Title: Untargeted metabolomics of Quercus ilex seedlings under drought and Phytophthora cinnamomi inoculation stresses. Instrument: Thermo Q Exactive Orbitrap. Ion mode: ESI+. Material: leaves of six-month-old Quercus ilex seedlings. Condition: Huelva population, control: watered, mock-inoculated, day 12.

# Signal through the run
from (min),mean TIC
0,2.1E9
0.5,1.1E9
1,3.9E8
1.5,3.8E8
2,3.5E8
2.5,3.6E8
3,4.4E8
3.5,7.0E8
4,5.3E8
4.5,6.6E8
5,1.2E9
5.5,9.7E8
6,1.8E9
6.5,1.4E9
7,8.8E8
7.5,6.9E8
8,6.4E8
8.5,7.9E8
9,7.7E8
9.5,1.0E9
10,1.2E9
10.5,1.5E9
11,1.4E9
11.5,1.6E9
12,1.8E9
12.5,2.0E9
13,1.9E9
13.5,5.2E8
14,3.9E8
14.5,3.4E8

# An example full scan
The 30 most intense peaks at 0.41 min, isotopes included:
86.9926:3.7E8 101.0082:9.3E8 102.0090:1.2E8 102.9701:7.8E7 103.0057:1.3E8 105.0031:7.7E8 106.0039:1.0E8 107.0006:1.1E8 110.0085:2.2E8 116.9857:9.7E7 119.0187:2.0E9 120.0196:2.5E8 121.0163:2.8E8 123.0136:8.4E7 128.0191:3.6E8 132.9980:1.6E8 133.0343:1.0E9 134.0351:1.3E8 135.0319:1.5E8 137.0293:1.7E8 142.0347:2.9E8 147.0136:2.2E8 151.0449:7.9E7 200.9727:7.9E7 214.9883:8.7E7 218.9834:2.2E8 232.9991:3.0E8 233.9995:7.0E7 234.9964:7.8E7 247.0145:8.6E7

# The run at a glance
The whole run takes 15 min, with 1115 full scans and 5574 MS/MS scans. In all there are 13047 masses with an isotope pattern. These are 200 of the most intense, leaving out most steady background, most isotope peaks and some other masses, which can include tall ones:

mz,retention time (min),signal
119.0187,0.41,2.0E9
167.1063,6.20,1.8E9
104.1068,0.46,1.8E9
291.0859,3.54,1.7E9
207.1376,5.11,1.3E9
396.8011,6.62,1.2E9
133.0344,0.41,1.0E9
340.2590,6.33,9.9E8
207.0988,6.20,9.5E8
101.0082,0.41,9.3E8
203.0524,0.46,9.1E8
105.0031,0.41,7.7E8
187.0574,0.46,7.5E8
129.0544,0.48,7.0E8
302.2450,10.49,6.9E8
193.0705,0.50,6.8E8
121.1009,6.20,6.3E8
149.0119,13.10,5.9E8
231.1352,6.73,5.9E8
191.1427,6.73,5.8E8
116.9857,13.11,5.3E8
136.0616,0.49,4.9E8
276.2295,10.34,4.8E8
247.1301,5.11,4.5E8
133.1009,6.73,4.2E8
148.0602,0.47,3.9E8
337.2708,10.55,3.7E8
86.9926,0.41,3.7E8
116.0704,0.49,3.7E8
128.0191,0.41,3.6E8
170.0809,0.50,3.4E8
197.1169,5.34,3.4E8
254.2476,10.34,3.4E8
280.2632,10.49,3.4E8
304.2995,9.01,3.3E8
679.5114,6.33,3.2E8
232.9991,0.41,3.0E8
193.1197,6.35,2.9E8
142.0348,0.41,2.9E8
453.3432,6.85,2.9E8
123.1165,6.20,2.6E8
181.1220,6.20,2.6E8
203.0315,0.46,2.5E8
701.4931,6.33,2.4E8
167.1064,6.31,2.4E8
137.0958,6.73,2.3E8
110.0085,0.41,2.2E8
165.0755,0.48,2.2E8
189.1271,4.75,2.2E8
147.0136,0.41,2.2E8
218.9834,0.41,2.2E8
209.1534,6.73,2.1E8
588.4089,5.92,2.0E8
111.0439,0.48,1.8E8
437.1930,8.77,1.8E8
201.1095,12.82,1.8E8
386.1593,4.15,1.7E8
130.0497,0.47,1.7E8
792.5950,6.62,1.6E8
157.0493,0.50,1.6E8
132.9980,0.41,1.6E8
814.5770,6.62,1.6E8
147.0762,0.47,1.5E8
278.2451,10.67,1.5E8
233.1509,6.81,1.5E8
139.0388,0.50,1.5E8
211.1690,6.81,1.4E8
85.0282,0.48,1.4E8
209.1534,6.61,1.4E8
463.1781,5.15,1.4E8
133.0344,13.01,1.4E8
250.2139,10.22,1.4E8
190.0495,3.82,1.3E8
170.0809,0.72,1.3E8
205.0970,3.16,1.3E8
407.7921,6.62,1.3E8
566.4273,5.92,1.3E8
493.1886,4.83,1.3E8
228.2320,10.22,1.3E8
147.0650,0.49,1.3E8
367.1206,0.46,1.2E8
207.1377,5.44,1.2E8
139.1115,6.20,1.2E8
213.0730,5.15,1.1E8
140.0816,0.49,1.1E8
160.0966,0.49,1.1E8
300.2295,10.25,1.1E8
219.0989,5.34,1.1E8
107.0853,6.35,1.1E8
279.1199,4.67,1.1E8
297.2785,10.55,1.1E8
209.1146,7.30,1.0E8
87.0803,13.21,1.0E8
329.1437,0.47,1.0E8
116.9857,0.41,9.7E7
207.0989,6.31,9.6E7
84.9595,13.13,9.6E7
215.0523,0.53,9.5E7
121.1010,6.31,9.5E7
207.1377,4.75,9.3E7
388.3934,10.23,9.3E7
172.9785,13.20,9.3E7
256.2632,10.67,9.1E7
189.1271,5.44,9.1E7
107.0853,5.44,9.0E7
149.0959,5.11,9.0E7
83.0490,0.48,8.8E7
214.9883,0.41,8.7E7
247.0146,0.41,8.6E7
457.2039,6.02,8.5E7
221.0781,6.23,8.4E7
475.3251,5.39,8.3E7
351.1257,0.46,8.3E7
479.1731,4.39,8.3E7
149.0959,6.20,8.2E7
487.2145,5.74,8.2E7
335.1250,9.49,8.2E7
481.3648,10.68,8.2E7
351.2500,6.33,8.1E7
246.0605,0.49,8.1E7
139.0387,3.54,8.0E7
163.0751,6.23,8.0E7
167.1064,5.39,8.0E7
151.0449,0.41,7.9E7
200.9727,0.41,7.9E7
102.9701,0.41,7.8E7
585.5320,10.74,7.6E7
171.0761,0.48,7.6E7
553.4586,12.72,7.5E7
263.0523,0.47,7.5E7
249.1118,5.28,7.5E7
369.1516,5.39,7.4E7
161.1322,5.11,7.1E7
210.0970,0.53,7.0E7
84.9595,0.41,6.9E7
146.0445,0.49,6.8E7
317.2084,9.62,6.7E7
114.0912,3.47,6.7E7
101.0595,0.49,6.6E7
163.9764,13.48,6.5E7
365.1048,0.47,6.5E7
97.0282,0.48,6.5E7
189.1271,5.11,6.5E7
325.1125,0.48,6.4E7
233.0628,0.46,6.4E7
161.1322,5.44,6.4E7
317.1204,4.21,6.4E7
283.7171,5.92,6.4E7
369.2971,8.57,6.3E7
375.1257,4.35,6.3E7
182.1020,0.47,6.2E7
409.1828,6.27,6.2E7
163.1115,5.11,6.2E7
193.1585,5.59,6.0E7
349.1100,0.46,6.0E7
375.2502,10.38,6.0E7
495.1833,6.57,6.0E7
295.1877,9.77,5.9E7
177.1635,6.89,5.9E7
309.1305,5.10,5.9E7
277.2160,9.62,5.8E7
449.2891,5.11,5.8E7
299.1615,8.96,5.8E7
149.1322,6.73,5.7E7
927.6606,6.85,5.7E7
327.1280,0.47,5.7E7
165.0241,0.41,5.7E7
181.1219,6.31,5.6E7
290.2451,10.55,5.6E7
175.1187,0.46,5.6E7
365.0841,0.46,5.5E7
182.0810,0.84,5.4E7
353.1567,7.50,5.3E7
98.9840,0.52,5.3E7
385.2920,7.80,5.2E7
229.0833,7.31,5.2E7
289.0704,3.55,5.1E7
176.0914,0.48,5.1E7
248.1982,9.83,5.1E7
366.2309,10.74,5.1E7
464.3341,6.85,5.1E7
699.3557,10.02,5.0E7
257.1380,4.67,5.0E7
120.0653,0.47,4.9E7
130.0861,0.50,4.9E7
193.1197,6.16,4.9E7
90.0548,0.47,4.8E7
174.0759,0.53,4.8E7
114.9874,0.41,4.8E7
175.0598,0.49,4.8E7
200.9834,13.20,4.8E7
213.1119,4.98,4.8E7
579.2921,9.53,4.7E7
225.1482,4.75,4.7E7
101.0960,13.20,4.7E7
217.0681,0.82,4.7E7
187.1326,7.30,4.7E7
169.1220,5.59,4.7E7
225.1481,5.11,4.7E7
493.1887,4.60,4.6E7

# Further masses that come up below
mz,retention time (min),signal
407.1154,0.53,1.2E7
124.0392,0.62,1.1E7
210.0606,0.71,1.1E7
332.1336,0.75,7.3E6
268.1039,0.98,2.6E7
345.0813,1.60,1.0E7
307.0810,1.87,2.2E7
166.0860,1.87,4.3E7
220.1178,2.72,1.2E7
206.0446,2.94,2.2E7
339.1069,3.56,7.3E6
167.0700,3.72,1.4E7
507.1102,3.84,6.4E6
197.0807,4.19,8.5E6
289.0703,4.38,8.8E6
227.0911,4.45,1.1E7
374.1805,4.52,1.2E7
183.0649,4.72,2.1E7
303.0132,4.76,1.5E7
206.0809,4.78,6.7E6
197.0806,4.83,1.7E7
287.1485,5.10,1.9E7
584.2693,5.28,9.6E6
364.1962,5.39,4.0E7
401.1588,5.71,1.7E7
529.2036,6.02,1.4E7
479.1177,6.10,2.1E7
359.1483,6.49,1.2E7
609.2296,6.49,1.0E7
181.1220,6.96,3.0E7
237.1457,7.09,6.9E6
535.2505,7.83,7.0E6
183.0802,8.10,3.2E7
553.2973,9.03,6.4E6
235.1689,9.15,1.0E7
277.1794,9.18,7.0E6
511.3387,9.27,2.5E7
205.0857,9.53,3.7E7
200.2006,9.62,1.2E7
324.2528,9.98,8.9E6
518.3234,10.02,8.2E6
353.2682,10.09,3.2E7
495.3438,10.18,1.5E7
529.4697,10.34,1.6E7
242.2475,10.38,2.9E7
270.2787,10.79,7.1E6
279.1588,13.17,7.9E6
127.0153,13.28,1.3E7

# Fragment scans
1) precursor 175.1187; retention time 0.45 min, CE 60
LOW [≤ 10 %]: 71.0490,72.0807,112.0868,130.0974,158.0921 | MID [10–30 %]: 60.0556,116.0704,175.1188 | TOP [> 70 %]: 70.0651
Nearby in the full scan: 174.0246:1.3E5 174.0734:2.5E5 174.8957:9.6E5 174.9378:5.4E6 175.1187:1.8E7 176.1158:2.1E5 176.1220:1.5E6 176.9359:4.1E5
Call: [M+H]+ of Arginine (C6H14N4O2); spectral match. N=C(N)NCCCC(N)C(=O)O.
Fragment ions: 70.0651 = C4H8N+; 71.0490 = C4H7O+; 72.0807 = C4H10N+; 112.0868 = C5H10N3+; 116.0704 = C5H10NO2+; 130.0974 = C5H12N3O+; 158.0921 = C6H12N3O2+; 175.1188 = C6H15N4O2+ (precursor)

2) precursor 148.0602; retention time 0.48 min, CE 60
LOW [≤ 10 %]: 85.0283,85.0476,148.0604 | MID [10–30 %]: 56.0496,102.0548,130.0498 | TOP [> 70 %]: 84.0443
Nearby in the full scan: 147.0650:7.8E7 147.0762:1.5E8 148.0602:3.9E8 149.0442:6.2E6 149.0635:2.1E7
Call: [M+H]+, C5H9NO4, NC(CCC(=O)O)C(=O)O, glutamic acid [level 2].
Fragment ions: 56.0496 = C3H6N+; 84.0443 = C4H6NO+; 85.0283 = C4H5O2+; 102.0548 = C4H8NO2+; 130.0498 = C5H8NO3+; 148.0604 = C5H10NO4+ (precursor)

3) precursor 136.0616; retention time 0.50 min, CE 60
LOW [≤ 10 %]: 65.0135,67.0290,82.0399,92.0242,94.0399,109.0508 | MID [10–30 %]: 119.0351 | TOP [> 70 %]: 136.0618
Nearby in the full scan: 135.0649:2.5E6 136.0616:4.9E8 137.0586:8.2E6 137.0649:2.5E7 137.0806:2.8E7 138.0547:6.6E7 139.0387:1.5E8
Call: C5H5N5, seen as [M+H]+. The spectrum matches Adenine, Nc1ncnc2[nH]cnc12 (MSI level 2).
Fragment ions: 65.0135 = C3HN2+; 67.0290 = C3H3N2+; 82.0399 = C3H4N3+; 92.0242 = C4H2N3+; 94.0399 = C4H4N3+; 109.0508 = C4H5N4+; 119.0351 = C5H3N4+; 136.0618 = C5H6N5+ (precursor)

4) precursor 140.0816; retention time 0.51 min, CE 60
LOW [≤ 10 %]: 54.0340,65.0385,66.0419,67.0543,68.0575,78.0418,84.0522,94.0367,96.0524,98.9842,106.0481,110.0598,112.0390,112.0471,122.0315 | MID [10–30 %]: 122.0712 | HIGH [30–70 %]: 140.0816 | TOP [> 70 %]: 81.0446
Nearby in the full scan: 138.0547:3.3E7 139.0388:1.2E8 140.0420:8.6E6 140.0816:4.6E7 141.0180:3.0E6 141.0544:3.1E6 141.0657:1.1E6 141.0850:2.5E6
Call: Tentatively 4-Amino-5-hydroxymethyl-2-methylpyrimidine, Cc1ncc(CO)c(=N)[nH]1 (C6H9N3O, [M+H]+). Confidence 0.52.
Fragment ions: 54.0340 = C3H4N+; 81.0446 = C4H5N2+; 122.0712 = C6H8N3+; 140.0816 = C6H10N3O+ (precursor)
Possible structures for C6H9N3O [M+H]+ (probability): 4-Amino-5-hydroxymethyl-2-methylpyrimidine, Cc1ncc(CO)c(=N)[nH]1, p=52%; none of these, p=48%

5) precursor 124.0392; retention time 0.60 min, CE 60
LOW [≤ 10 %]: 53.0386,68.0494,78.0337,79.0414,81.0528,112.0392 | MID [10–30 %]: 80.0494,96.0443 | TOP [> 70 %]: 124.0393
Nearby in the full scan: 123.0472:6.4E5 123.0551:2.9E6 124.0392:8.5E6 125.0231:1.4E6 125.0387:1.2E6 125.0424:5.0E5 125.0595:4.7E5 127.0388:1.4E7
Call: Putatively nicotinic acid (C6H5NO2, [M+H]+): O=C(O)c1cccnc1 Could also be Isonicotinic acid (O=C(O)c1ccncc1).
Fragment ions: 53.0386 = C4H5+; 68.0494 = C4H6N+; 78.0337 = C5H4N+; 80.0494 = C5H6N+; 96.0443 = C5H6NO+; 124.0393 = C6H6NO2+ (precursor)

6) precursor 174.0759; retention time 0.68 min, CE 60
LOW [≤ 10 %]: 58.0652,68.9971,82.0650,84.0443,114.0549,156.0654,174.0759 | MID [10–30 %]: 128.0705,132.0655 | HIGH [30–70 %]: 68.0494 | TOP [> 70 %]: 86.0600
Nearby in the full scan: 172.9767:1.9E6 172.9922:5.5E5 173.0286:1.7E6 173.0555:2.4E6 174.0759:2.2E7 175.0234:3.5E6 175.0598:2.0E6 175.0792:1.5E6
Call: [M+H]+ of Oxaceprol (C7H11NO4); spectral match. CC(=O)N1CC(O)CC1C(=O)O Stereochemistry is not determined.
Fragment ions: 58.0652 = C3H8N+; 68.0494 = C4H6N+; 86.0600 = C4H8NO+; 114.0549 = C5H8NO2+; 128.0705 = C6H10NO2+; 132.0655 = C5H10NO3+; 156.0654 = C7H10NO3+; 174.0759 = C7H12NO4+ (precursor)

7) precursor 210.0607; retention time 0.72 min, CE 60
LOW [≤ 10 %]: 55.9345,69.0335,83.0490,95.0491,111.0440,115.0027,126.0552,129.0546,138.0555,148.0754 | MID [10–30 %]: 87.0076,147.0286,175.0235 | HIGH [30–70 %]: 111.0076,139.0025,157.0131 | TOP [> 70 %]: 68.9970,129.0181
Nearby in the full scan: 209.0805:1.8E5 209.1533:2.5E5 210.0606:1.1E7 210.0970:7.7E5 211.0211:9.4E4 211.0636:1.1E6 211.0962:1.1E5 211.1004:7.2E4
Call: Tentatively Citric acid, O=C(O)CC(O)(CC(=O)O)C(=O)O (C6H8O7, [M+NH4]+). Confidence 0.54.
Fragment ions: 68.9970 = C3HO2+; 87.0076 = C3H3O3+; 111.0076 = C5H3O3+; 115.0027 = C4H3O4+; 129.0181 = C5H5O4+; 147.0286 = C5H7O5+; 157.0131 = C6H5O5+; 175.0235 = C6H7O6+
Possible structures for C6H8O7 [M+NH4]+ (probability): Citric acid, O=C(O)CC(O)(CC(=O)O)C(=O)O, p=54%; 2-(dioxiran-3-ylmethyl)-2-hydroxybutanedioic acid, O=C(O)CC(O)(CC1OO1)C(=O)O, p=8%; 2-[(3R)-3,5,5-trihydroxy-2-oxooxolan-3-yl]acetic acid, O=C(O)CC1(O)CC(O)(O)OC1=O, p=7%; none of these, p=31%

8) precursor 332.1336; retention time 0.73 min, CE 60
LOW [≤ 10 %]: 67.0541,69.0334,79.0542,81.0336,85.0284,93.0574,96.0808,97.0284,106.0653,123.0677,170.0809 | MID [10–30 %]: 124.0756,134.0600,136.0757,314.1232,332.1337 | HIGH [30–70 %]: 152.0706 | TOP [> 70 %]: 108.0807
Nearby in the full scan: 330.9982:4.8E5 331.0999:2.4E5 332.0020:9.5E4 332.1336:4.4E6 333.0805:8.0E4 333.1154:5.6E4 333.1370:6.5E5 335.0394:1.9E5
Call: [M+H]+ of C14H21NO8; a weak lead is Pyridoxine + O-Hex, Cc1ncc(COC2OC(CO)C(O)C(O)C2O)c(CO)c1O or something close to it. Confidence 0.67.
Fragment ions: 67.0541 = C5H7+; 69.0334 = C4H5O+; 79.0542 = C6H7+; 85.0284 = C4H5O2+; 106.0653 = C7H8N+; 108.0807 = C7H10N+; 124.0756 = C7H10NO+; 134.0600 = C8H8NO+; 136.0757 = C8H10NO+; 152.0706 = C8H10NO2+; 170.0809 = C8H12NO3+; 314.1232 = C14H20NO7+; 332.1337 = C14H22NO8+ (precursor)
Possible structures for C14H21NO8 [M+H]+ (probability): Pyridoxine + O-Hex, Cc1ncc(COC2OC(CO)C(O)C(O)C2O)c(CO)c1O, p=24%; Cc1ncc(COCC2OC(O)C(O)C(O)C2O)c(CO)c1O, p=6%; Cc1ncc(COC2(CO)OC(CO)C(O)C2O)c(CO)c1O, p=4%; none of these, p=66%

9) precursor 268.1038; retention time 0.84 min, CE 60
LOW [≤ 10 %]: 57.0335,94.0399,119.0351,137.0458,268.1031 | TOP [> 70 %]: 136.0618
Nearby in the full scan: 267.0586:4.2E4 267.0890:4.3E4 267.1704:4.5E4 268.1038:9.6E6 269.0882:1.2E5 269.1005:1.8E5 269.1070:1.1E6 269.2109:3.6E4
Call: Putatively Adenosine (C10H13N5O4, [M+H]+): Nc1ncnc2c1ncn2C1OC(CO)C(O)C1O.
Fragment ions: 57.0335 = C3H5O+; 94.0399 = C4H4N3+; 119.0351 = C5H3N4+; 136.0618 = C5H6N5+ protonated adenine; 137.0458 = C5H5N4O+; 268.1031 = C10H14N5O4+ (precursor)

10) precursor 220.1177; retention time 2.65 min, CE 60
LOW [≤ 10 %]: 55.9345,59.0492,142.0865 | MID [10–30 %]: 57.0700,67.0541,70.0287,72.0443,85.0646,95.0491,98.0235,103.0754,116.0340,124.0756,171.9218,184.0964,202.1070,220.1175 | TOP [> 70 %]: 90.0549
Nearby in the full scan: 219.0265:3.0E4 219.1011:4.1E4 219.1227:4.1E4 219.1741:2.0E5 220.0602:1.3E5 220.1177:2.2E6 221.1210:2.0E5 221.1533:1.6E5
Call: Level 2: pantothenic acid | C9H17NO5 | [M+H]+ | CC(C)(CO)C(O)C(=O)NCCC(=O)O.
Fragment ions: 57.0700 = C4H9+; 59.0492 = C3H7O+; 67.0541 = C5H7+; 70.0287 = C3H4NO+; 72.0443 = C3H6NO+; 85.0646 = C5H9O+; 90.0549 = C3H8NO2+; 95.0491 = C6H7O+; 98.0235 = C4H4NO2+; 103.0754 = C5H11O2+; 116.0340 = C4H6NO3+; 124.0756 = C7H10NO+; 142.0865 = C7H12NO2+; 184.0964 = C9H14NO3+; 202.1070 = C9H16NO4+; 220.1175 = C9H18NO5+ (precursor)

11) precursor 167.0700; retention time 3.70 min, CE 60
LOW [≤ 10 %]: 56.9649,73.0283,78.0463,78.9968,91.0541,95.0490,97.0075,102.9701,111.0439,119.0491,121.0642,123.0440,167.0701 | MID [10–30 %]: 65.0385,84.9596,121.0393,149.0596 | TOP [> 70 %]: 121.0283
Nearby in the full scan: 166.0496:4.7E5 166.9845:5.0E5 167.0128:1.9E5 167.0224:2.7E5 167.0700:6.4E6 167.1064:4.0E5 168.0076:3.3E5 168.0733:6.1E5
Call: Tentatively 3-hydroxy-1-(4-hydroxyphenyl)propan-1-one, O=C(CCO)c1ccc(O)cc1 (C9H10O3, [M+H]+). Confidence 0.56.
Fragment ions: 65.0385 = C5H5+; 73.0283 = C3H5O2+; 111.0439 = C6H7O2+; 121.0283 = C7H5O2+; 121.0642 = C8H9O+; 149.0596 = C9H9O2+; 167.0701 = C9H11O3+ (precursor)
Possible structures for C9H10O3 [M+H]+ (probability): 3-hydroxy-1-(4-hydroxyphenyl)propan-1-one, O=C(CCO)c1ccc(O)cc1, p=56%; none of these, p=44%

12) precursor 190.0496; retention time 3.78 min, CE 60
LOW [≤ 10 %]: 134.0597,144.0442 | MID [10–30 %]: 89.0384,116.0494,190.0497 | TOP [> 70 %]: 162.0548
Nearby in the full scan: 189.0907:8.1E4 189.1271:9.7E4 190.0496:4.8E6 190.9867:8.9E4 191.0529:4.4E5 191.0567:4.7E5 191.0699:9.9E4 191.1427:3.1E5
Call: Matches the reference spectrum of Kynurenic acid. Formula C10H7NO3, ion [M+H]+, structure O=C(O)c1cc(=O)c2ccccc2[nH]1.
Fragment ions: 89.0384 = C7H5+; 116.0494 = C8H6N+; 134.0597 = C8H8NO+; 144.0442 = C9H6NO+; 162.0548 = C9H8NO2+; 190.0497 = C10H8NO3+ (precursor)

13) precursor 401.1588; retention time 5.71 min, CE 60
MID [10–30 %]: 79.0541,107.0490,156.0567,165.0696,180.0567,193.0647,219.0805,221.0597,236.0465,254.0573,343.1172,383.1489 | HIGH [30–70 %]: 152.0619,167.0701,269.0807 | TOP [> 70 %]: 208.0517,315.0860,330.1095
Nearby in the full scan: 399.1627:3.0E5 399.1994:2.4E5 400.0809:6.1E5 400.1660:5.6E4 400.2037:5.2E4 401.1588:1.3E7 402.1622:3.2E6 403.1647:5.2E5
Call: Likely syringaresinol, COc1cc(C2OCC3C(c4cc(OC)c(O)c(OC)c4)OCC23)cc(OC)c1O or a close isomer (C22H26O8, [M+H-H2O]+). Confidence 0.72.
Fragment ions: 79.0541 = C6H7+; 107.0490 = C7H7O+; 152.0619 = C12H8+•; 156.0567 = C11H8O+•; 165.0696 = C13H9+; 167.0701 = C9H11O3+; 180.0567 = C13H8O+•; 193.0647 = C14H9O+; 208.0517 = C14H8O2+•; 219.0805 = C16H11O+; 221.0597 = C15H9O2+; 236.0465 = C15H8O3+•; 254.0573 = C15H10O4+•; 269.0807 = C16H13O4+; 315.0860 = C17H15O6+; 330.1095 = C18H18O6+•; 343.1172 = C19H19O6+; 383.1489 = C22H23O6+
Possible structures (probability): syringaresinol, COc1cc(C2OCC3C(c4cc(OC)c(O)c(OC)c4)OCC23)cc(OC)c1O as [M+H-H2O]+, p=29%; COc1cc(-c2oc(-c3cc(OC)c(O)c(OC)c3)c(C)c2C)cc(OC)c1O as [M+H]+, p=4%; none of these, p=67%

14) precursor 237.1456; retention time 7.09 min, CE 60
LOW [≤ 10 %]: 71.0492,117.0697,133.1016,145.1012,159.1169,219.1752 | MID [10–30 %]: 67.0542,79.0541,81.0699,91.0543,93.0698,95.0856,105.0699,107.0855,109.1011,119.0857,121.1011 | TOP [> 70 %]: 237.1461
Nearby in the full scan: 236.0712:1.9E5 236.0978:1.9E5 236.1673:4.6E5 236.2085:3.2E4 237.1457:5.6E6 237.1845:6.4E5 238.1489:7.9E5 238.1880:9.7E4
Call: Tentatively the lipid FA 12:1;O (C12H22O3, [M+Na]+). This ion alone may not settle the call. Confidence 0.51.
Fragment ions: 67.0542 = C5H7+; 71.0492 = C4H7O+; 79.0541 = C6H7+; 81.0699 = C6H9+; 91.0543 = C7H7+; 93.0698 = C7H9+; 95.0856 = C7H11+; 105.0699 = C8H9+; 107.0855 = C8H11+; 109.1011 = C8H13+; 117.0697 = C9H9+; 119.0857 = C9H11+; 121.1011 = C9H13+; 133.1016 = C10H13+; 145.1012 = C11H13+; 159.1169 = C12H15+; 237.1461 = C12H22NaO3+ (precursor)

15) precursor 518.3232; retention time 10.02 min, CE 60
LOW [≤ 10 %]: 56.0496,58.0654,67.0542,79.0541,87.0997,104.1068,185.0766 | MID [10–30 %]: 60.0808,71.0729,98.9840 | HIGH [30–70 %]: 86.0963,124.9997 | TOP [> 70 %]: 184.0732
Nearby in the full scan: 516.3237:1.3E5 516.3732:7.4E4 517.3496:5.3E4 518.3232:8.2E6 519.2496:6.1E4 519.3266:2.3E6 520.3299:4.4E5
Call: Level 3: LPC 18:3 | C26H48NO7P | [M+H]+.
Fragment ions: 60.0808 = C3H10N+; 86.0963 = C5H12N+; 98.9840 = H4O4P+; 104.1068 = C5H14NO+; 124.9997 = C2H6O4P+; 184.0732 = C5H15NO4P+

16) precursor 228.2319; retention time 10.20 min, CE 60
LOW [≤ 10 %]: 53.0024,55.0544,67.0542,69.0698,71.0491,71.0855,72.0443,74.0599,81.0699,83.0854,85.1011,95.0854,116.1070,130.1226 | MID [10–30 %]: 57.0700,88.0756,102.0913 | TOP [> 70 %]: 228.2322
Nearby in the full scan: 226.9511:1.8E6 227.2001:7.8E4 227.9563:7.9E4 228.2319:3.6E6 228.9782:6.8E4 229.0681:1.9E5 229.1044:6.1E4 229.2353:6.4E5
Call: [M+H]+ of C14H29NO: Tetradecanamide, CCCCCCCCCCCCCC(N)=O, or an isomer much like it. Confidence 0.93. Likely class: Fatty Acyls.
Fragment ions: 55.0544 = C4H7+; 57.0700 = C4H9+; 67.0542 = C5H7+; 69.0698 = C5H9+; 71.0491 = C4H7O+; 71.0855 = C5H11+; 72.0443 = C3H6NO+; 74.0599 = C3H8NO+; 81.0699 = C6H9+; 83.0854 = C6H11+; 85.1011 = C6H13+; 88.0756 = C4H10NO+; 95.0854 = C7H11+; 102.0913 = C5H12NO+; 116.1070 = C6H14NO+; 130.1226 = C7H16NO+; 228.2322 = C14H30NO+ (precursor)

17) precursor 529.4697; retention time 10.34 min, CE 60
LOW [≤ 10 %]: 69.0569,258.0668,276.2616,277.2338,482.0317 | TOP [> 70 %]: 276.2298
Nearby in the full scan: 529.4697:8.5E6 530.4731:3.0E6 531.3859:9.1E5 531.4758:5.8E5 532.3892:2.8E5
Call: Tentatively the lipid FA 16:1 amide (C16H31NO, [2M+Na]+). This ion alone may not settle the call. Confidence 0.63.
Fragment ions: 276.2298 = C16H31NNaO+

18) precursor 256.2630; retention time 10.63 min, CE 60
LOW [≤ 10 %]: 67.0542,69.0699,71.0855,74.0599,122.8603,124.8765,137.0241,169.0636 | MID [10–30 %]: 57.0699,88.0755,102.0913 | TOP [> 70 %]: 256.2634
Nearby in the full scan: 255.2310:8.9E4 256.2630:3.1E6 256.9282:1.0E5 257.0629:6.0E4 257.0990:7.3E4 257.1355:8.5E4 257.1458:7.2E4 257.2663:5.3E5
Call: Likely Palmitamide, CCCCCCCCCCCCCCCC(N)=O or a close isomer (C16H33NO, [M+H]+). Confidence 0.84.
Fragment ions: 57.0699 = C4H9+; 67.0542 = C5H7+; 69.0699 = C5H9+; 71.0855 = C5H11+; 74.0599 = C3H8NO+; 88.0755 = C4H10NO+; 102.0913 = C5H12NO+; 256.2634 = C16H34NO+ (precursor)

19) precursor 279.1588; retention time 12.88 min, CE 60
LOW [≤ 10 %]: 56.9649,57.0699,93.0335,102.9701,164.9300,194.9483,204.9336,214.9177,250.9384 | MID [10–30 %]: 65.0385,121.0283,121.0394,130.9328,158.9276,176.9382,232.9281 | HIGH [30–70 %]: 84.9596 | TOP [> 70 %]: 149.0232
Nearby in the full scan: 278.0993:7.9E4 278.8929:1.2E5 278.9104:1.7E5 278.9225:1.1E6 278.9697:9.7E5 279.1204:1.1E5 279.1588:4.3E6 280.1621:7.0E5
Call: [M+H]+ of C16H22O4; a weak lead is Dibutyl phthalate, CCCCOC(=O)c1ccccc1C(=O)OCCCC or something close to it. Confidence 0.67. Likely class: Benzene and substituted derivatives.
Fragment ions: 65.0385 = C5H5+; 121.0283 = C7H5O2+; 149.0232 = C8H5O3+

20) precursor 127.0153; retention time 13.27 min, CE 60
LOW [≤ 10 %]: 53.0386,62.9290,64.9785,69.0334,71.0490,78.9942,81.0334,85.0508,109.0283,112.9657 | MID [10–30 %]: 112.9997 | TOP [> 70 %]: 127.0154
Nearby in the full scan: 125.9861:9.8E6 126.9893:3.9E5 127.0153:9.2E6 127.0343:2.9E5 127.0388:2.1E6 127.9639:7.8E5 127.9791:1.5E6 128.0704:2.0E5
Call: Best structure, with high confidence: Dimethyl phosphate, COP(=O)(O)OC (C2H7O4P, [M+H]+). Confidence 0.90.
Fragment ions: 112.9997 = CH6O4P+; 127.0154 = C2H8O4P+ (precursor)
Possible structures for C2H7O4P [M+H]+ (probability): Dimethyl phosphate, COP(=O)(O)OC, p=90%; none of these, p=10%

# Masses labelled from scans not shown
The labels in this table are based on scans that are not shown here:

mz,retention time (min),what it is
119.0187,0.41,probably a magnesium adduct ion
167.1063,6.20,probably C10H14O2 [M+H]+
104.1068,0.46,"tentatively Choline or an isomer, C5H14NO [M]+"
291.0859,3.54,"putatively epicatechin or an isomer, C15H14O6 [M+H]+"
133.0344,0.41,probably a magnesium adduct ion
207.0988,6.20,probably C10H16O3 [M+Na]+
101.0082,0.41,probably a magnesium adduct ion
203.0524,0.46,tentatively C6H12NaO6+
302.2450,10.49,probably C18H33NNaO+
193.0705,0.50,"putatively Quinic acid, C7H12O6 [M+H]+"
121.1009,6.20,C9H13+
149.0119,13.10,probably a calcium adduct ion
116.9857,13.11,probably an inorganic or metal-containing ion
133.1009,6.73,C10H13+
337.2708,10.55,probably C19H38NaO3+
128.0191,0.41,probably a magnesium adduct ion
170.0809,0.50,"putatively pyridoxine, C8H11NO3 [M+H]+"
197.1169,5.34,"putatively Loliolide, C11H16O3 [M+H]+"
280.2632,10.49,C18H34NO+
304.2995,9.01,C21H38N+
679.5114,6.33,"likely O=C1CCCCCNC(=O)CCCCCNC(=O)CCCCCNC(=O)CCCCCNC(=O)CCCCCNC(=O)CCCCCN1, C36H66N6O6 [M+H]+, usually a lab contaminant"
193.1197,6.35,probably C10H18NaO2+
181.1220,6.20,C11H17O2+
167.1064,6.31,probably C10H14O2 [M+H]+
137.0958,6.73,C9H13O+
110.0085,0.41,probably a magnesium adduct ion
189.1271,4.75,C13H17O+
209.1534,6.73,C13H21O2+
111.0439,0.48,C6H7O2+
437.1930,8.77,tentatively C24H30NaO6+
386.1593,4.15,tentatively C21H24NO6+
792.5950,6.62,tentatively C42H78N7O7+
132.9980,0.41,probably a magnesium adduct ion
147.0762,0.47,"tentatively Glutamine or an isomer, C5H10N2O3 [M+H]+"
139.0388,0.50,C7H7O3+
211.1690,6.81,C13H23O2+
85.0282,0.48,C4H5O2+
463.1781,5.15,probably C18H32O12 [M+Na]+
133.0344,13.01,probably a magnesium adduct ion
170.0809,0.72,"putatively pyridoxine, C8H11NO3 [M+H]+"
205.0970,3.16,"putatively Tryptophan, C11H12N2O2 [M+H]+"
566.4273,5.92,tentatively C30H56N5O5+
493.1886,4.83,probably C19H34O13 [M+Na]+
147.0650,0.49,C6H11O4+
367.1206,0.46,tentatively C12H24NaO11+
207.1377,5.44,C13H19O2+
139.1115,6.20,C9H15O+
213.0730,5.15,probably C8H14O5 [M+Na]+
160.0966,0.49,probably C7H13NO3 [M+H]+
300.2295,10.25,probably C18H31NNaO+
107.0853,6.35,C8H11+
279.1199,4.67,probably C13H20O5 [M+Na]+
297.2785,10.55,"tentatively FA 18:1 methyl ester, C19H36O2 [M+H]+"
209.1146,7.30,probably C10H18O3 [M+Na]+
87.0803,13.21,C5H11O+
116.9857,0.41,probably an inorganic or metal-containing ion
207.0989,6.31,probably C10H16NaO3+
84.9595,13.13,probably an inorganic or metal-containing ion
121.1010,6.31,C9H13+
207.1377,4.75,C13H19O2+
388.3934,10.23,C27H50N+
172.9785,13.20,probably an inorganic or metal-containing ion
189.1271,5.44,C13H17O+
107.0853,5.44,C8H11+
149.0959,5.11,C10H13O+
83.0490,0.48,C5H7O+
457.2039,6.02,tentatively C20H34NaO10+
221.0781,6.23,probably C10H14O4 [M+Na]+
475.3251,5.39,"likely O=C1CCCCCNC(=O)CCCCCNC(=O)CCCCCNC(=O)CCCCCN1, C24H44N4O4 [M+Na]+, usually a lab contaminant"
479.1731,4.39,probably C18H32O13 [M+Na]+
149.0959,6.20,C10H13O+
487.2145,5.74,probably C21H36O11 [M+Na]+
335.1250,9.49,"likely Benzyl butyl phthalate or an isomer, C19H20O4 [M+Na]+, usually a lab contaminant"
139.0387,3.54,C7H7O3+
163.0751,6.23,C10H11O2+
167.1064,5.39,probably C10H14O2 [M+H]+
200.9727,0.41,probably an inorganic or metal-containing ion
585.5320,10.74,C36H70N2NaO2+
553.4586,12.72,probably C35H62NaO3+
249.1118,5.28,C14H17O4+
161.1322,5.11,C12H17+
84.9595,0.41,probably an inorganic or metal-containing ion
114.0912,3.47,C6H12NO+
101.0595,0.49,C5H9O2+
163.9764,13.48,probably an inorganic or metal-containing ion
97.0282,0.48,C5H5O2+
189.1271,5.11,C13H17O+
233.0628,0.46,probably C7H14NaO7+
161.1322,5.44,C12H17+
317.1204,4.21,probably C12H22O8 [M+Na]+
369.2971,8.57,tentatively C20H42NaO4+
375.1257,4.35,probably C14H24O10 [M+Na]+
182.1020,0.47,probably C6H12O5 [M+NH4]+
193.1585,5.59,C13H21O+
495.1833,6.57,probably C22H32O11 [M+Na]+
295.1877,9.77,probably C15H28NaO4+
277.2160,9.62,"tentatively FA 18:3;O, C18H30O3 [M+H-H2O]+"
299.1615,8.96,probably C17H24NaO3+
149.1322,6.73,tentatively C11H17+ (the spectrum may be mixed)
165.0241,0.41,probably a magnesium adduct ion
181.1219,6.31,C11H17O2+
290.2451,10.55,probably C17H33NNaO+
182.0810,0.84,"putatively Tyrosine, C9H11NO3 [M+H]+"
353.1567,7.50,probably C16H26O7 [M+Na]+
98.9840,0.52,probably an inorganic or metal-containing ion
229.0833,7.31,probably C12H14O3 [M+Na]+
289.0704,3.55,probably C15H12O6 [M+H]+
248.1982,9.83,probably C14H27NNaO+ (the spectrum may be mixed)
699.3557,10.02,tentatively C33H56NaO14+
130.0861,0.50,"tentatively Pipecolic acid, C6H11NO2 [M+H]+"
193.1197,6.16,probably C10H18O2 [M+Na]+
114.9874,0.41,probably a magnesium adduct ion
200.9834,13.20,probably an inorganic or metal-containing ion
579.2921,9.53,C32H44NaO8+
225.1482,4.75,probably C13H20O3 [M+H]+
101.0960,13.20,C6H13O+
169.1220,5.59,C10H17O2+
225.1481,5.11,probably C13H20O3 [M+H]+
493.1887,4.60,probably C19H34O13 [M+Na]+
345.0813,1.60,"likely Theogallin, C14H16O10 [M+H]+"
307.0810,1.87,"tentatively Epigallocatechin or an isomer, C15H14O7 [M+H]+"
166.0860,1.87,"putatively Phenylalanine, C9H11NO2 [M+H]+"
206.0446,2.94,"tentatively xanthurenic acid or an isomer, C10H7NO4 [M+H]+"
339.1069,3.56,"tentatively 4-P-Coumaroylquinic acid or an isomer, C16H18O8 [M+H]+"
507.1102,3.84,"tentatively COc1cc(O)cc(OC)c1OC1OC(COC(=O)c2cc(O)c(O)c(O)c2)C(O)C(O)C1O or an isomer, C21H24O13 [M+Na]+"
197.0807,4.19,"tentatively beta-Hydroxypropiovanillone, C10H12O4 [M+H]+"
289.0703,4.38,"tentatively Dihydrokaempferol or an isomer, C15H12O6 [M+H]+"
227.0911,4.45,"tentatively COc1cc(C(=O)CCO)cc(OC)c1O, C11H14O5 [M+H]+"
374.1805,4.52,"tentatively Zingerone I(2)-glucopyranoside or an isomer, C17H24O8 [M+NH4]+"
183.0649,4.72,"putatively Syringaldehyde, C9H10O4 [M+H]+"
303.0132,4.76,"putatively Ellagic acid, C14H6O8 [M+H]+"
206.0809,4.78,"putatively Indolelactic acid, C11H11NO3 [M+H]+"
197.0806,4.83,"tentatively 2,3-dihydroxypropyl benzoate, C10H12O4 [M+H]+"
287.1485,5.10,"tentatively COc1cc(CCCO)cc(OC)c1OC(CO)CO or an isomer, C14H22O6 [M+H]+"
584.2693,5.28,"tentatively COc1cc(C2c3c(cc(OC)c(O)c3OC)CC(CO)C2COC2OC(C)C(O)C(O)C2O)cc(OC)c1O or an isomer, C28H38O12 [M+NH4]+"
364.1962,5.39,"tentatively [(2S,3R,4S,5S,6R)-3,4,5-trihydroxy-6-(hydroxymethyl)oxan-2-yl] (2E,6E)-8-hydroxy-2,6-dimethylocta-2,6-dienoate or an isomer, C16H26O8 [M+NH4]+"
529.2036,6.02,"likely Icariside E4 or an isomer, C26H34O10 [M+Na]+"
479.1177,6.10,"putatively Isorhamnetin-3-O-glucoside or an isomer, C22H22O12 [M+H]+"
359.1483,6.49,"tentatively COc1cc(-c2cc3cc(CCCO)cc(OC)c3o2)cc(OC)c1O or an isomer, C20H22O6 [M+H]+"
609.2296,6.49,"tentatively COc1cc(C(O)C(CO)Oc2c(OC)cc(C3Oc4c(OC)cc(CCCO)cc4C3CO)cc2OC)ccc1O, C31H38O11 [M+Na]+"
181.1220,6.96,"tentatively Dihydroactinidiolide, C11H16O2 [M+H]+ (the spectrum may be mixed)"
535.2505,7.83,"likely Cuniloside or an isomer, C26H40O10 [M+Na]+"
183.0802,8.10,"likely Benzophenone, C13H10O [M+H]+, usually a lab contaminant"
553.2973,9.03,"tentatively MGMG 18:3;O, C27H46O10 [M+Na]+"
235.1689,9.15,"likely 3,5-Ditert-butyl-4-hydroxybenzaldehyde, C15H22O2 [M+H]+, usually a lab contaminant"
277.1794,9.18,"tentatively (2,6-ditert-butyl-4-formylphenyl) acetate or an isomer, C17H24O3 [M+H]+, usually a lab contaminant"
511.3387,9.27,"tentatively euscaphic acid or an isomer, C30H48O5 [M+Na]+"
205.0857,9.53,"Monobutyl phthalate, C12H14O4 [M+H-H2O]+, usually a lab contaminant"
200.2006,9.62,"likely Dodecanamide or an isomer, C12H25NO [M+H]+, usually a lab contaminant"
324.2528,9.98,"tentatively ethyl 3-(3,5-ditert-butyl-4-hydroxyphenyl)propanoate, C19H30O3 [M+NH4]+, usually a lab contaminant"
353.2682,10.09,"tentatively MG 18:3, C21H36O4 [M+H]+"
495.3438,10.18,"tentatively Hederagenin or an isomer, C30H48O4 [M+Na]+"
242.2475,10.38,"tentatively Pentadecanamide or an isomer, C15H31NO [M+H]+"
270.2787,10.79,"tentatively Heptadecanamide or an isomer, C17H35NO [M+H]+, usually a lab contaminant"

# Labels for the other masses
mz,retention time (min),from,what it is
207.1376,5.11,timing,probably [M+H-H2O]+ of the molecule that gives 225.1481 (C13H20O3)
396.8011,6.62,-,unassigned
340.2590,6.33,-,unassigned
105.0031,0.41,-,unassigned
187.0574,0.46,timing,probably [M+Na]+ of the molecule that gives 182.1020 (C6H12O5)
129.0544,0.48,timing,probably [M+H-2H2O]+ of the molecule that gives 182.1020 (C6H12O5)
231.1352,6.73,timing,probably [M+Na]+ of the molecule that gives 209.1534 (C13H20O2)
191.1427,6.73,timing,probably [M+H-H2O]+ of the molecule that gives 209.1534 (C13H20O2)
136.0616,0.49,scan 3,"putatively Adenine, C5H5N5 [M+H]+"
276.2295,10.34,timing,"probably [M+Na]+ of the molecule that gives 529.4697 (tentatively FA 16:1 amide), usually a lab contaminant"
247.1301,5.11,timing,probably [M+Na]+ of the molecule that gives 225.1481 (C13H20O3)
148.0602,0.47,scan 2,"putatively glutamic acid, C5H9NO4 [M+H]+"
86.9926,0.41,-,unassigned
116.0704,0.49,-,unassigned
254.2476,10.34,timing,"probably [M+H]+ of the molecule that gives 529.4697 (tentatively FA 16:1 amide), usually a lab contaminant"
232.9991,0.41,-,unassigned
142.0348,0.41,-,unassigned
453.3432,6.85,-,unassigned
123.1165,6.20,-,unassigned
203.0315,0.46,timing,probably [M+K]+ of the molecule that gives 182.1020 (C6H12O5)
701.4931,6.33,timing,"probably [M+Na]+ of the molecule that gives 679.5114 (C36H66N6O6), usually a lab contaminant"
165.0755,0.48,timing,probably [M+H]+ of the molecule that gives 182.1020 (C6H12O5)
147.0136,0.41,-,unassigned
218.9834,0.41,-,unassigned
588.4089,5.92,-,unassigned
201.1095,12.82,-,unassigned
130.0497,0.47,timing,probably [M+H-H2O]+ of the molecule that gives 148.0602 (putatively glutamic acid)
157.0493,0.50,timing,probably [M+H-2H2O]+ of the molecule that gives 193.0705 (putatively Quinic acid)
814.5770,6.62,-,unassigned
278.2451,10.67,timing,"probably [M+Na]+ of the molecule that gives 256.2632 (likely Palmitamide or an isomer), usually a lab contaminant"
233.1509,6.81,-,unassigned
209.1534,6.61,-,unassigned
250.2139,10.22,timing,"probably [M+Na]+ of the molecule that gives 228.2320 (Tetradecanamide or an isomer), usually a lab contaminant"
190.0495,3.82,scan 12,"putatively Kynurenic acid, C10H7NO3 [M+H]+"
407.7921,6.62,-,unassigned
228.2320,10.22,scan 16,"Tetradecanamide or an isomer, C14H29NO [M+H]+, usually a lab contaminant"
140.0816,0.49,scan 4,"tentatively 4-Amino-5-hydroxymethyl-2-methylpyrimidine, C6H9N3O [M+H]+"
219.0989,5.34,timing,probably [M+Na]+ of the molecule that gives 197.1169 (putatively Loliolide)
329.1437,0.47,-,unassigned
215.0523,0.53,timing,probably [M+Na]+ of the molecule that gives 193.0705 (putatively Quinic acid)
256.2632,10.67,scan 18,"likely Palmitamide or an isomer, C16H33NO [M+H]+, usually a lab contaminant"
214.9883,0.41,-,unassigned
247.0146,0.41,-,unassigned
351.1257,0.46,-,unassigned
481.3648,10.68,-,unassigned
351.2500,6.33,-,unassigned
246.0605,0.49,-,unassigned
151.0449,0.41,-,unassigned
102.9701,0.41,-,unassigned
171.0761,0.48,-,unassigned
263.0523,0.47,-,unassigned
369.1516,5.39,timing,probably [M+Na]+ of the molecule that gives 364.1962 (C16H26O8)
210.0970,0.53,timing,probably [M+NH4]+ of the molecule that gives 193.0705 (putatively Quinic acid)
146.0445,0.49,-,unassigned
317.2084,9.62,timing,probably [M+Na]+ of the molecule that gives 277.2160 (tentatively FA 18:3;O)
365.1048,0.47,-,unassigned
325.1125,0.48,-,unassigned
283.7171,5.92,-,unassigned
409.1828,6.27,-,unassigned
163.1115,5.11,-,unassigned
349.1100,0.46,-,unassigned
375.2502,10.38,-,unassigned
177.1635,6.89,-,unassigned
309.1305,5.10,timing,probably [M+Na]+ of the molecule that gives 287.1485 (tentatively COc1cc(CCCO)cc(OC)c1OC(CO)CO or an isomer)
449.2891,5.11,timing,probably [2M+H]+ of the molecule that gives 225.1481 (C13H20O3)
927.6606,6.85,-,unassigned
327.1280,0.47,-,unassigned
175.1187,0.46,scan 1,"putatively Arginine, C6H14N4O2 [M+H]+"
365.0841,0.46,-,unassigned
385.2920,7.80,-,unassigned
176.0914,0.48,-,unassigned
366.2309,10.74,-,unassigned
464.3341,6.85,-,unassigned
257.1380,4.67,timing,probably [M+H]+ of the molecule that gives 279.1199 (C13H20O5)
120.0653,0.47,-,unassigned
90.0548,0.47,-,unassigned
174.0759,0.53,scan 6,"putatively Oxaceprol, C7H11NO4 [M+H]+"
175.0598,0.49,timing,probably [M+H-H2O]+ of the molecule that gives 193.0705 (putatively Quinic acid)
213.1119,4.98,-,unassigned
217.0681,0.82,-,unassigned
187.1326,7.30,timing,probably [M+H]+ of the molecule that gives 209.1146 (C10H18O3)
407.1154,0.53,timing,probably [2M+Na]+ of the molecule that gives 193.0705 (putatively Quinic acid)
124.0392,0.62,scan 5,"putatively nicotinic acid or an isomer, C6H5NO2 [M+H]+"
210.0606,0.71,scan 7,"tentatively Citric acid, C6H8O7 [M+NH4]+"
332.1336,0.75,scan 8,"tentatively Pyridoxine + O-Hex or an isomer, C14H21NO8 [M+H]+"
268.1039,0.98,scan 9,"putatively Adenosine, C10H13N5O4 [M+H]+"
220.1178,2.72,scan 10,"putatively pantothenic acid, C9H17NO5 [M+H]+"
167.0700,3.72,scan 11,"tentatively 3-hydroxy-1-(4-hydroxyphenyl)propan-1-one, C9H10O3 [M+H]+"
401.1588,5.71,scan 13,"likely syringaresinol or an isomer, C22H26O8 [M+H-H2O]+"
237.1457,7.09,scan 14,"tentatively FA 12:1;O, C12H22O3 [M+Na]+"
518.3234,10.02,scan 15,"LPC 18:3, C26H48NO7P [M+H]+"
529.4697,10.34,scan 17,"tentatively FA 16:1 amide, C16H31NO [2M+Na]+, usually a lab contaminant"
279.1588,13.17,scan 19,"tentatively Dibutyl phthalate or an isomer, C16H22O4 [M+H]+, usually a lab contaminant"
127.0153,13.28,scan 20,"Dimethyl phosphate, C2H7O4P [M+H]+"

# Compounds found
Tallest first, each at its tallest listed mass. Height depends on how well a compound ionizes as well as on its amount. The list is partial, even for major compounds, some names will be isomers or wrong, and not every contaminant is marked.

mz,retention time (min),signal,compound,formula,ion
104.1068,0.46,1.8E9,tentatively Choline or an isomer,C5H14NO,[M]+
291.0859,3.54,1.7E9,putatively epicatechin or an isomer,C15H14O6,[M+H]+
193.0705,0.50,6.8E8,putatively Quinic acid,C7H12O6,[M+H]+
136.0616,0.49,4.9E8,putatively Adenine,C5H5N5,[M+H]+
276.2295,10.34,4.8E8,"tentatively FA 16:1 amide, usually a lab contaminant",C16H31NO,probably [M+Na]+
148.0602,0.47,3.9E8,putatively glutamic acid,C5H9NO4,[M+H]+
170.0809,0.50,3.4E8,putatively pyridoxine,C8H11NO3,[M+H]+
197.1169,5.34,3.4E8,putatively Loliolide,C11H16O3,[M+H]+
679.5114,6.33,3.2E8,"likely O=C1CCCCCNC(=O)CCCCCNC(=O)CCCCCNC(=O)CCCCCNC(=O)CCCCCNC(=O)CCCCCN1, usually a lab contaminant",C36H66N6O6,[M+H]+
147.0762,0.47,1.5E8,tentatively Glutamine or an isomer,C5H10N2O3,[M+H]+
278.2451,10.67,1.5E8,"likely Palmitamide or an isomer, usually a lab contaminant",C16H33NO,probably [M+Na]+
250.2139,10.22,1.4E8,"Tetradecanamide or an isomer, usually a lab contaminant",C14H29NO,probably [M+Na]+
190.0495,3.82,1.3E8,putatively Kynurenic acid,C10H7NO3,[M+H]+
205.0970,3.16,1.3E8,putatively Tryptophan,C11H12N2O2,[M+H]+
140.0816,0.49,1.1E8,tentatively 4-Amino-5-hydroxymethyl-2-methylpyrimidine,C6H9N3O,[M+H]+
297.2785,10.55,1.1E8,tentatively FA 18:1 methyl ester,C19H36O2,[M+H]+
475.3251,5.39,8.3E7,"likely O=C1CCCCCNC(=O)CCCCCNC(=O)CCCCCNC(=O)CCCCCN1, usually a lab contaminant",C24H44N4O4,[M+Na]+
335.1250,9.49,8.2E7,"likely Benzyl butyl phthalate or an isomer, usually a lab contaminant",C19H20O4,[M+Na]+
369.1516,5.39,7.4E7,"tentatively [(2S,3R,4S,5S,6R)-3,4,5-trihydroxy-6-(hydroxymethyl)oxan-2-yl] (2E,6E)-8-hydroxy-2,6-dimethylocta-2,6-dienoate or an isomer",C16H26O8,probably [M+Na]+
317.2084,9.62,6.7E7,tentatively FA 18:3;O,C18H30O3,probably [M+Na]+
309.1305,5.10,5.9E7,tentatively COc1cc(CCCO)cc(OC)c1OC(CO)CO or an isomer,C14H22O6,probably [M+Na]+
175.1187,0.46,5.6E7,putatively Arginine,C6H14N4O2,[M+H]+
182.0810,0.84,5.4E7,putatively Tyrosine,C9H11NO3,[M+H]+
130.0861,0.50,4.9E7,tentatively Pipecolic acid,C6H11NO2,[M+H]+
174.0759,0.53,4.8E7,putatively Oxaceprol,C7H11NO4,[M+H]+
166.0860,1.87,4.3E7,putatively Phenylalanine,C9H11NO2,[M+H]+
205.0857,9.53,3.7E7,"Monobutyl phthalate, usually a lab contaminant",C12H14O4,[M+H-H2O]+
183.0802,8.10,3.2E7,"likely Benzophenone, usually a lab contaminant",C13H10O,[M+H]+
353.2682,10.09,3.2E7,tentatively MG 18:3,C21H36O4,[M+H]+
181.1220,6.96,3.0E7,tentatively Dihydroactinidiolide (the spectrum may be mixed),C11H16O2,[M+H]+
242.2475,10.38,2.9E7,tentatively Pentadecanamide or an isomer,C15H31NO,[M+H]+
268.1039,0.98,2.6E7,putatively Adenosine,C10H13N5O4,[M+H]+
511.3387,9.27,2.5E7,tentatively euscaphic acid or an isomer,C30H48O5,[M+Na]+
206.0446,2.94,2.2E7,tentatively xanthurenic acid or an isomer,C10H7NO4,[M+H]+
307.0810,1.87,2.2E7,tentatively Epigallocatechin or an isomer,C15H14O7,[M+H]+
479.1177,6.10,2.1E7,putatively Isorhamnetin-3-O-glucoside or an isomer,C22H22O12,[M+H]+
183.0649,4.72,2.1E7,putatively Syringaldehyde,C9H10O4,[M+H]+
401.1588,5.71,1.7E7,likely syringaresinol or an isomer,C22H26O8,[M+H-H2O]+
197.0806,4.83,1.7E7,"tentatively 2,3-dihydroxypropyl benzoate",C10H12O4,[M+H]+
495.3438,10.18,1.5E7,tentatively Hederagenin or an isomer,C30H48O4,[M+Na]+
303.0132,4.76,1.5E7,putatively Ellagic acid,C14H6O8,[M+H]+
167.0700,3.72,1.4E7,tentatively 3-hydroxy-1-(4-hydroxyphenyl)propan-1-one,C9H10O3,[M+H]+
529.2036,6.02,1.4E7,likely Icariside E4 or an isomer,C26H34O10,[M+Na]+
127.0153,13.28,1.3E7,Dimethyl phosphate,C2H7O4P,[M+H]+
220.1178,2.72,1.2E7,putatively pantothenic acid,C9H17NO5,[M+H]+
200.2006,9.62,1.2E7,"likely Dodecanamide or an isomer, usually a lab contaminant",C12H25NO,[M+H]+
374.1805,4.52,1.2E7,tentatively Zingerone I(2)-glucopyranoside or an isomer,C17H24O8,[M+NH4]+
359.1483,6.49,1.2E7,tentatively COc1cc(-c2cc3cc(CCCO)cc(OC)c3o2)cc(OC)c1O or an isomer,C20H22O6,[M+H]+
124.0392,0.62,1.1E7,putatively nicotinic acid or an isomer,C6H5NO2,[M+H]+
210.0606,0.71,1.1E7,tentatively Citric acid,C6H8O7,[M+NH4]+
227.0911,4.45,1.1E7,tentatively COc1cc(C(=O)CCO)cc(OC)c1O,C11H14O5,[M+H]+
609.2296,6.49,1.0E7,tentatively COc1cc(C(O)C(CO)Oc2c(OC)cc(C3Oc4c(OC)cc(CCCO)cc4C3CO)cc2OC)ccc1O,C31H38O11,[M+Na]+
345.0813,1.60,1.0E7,likely Theogallin,C14H16O10,[M+H]+
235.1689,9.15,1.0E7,"likely 3,5-Ditert-butyl-4-hydroxybenzaldehyde, usually a lab contaminant",C15H22O2,[M+H]+
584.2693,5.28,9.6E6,tentatively COc1cc(C2c3c(cc(OC)c(O)c3OC)CC(CO)C2COC2OC(C)C(O)C(O)C2O)cc(OC)c1O or an isomer,C28H38O12,[M+NH4]+
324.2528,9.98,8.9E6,"tentatively ethyl 3-(3,5-ditert-butyl-4-hydroxyphenyl)propanoate, usually a lab contaminant",C19H30O3,[M+NH4]+
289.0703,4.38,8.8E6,tentatively Dihydrokaempferol or an isomer,C15H12O6,[M+H]+
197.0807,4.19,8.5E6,tentatively beta-Hydroxypropiovanillone,C10H12O4,[M+H]+
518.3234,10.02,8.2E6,LPC 18:3,C26H48NO7P,[M+H]+
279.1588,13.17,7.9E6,"tentatively Dibutyl phthalate or an isomer, usually a lab contaminant",C16H22O4,[M+H]+
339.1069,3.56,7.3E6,tentatively 4-P-Coumaroylquinic acid or an isomer,C16H18O8,[M+H]+
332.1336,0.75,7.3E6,tentatively Pyridoxine + O-Hex or an isomer,C14H21NO8,[M+H]+
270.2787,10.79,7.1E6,"tentatively Heptadecanamide or an isomer, usually a lab contaminant",C17H35NO,[M+H]+
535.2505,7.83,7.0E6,likely Cuniloside or an isomer,C26H40O10,[M+Na]+
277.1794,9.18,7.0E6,"tentatively (2,6-ditert-butyl-4-formylphenyl) acetate or an isomer, usually a lab contaminant",C17H24O3,[M+H]+
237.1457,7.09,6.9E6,tentatively FA 12:1;O,C12H22O3,[M+Na]+
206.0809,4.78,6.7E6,putatively Indolelactic acid,C11H11NO3,[M+H]+
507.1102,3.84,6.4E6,tentatively COc1cc(O)cc(OC)c1OC1OC(COC(=O)c2cc(O)c(O)c(O)c2)C(O)C(O)C1O or an isomer,C21H24O13,[M+Na]+
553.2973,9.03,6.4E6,tentatively MGMG 18:3;O,C27H46O10,[M+Na]+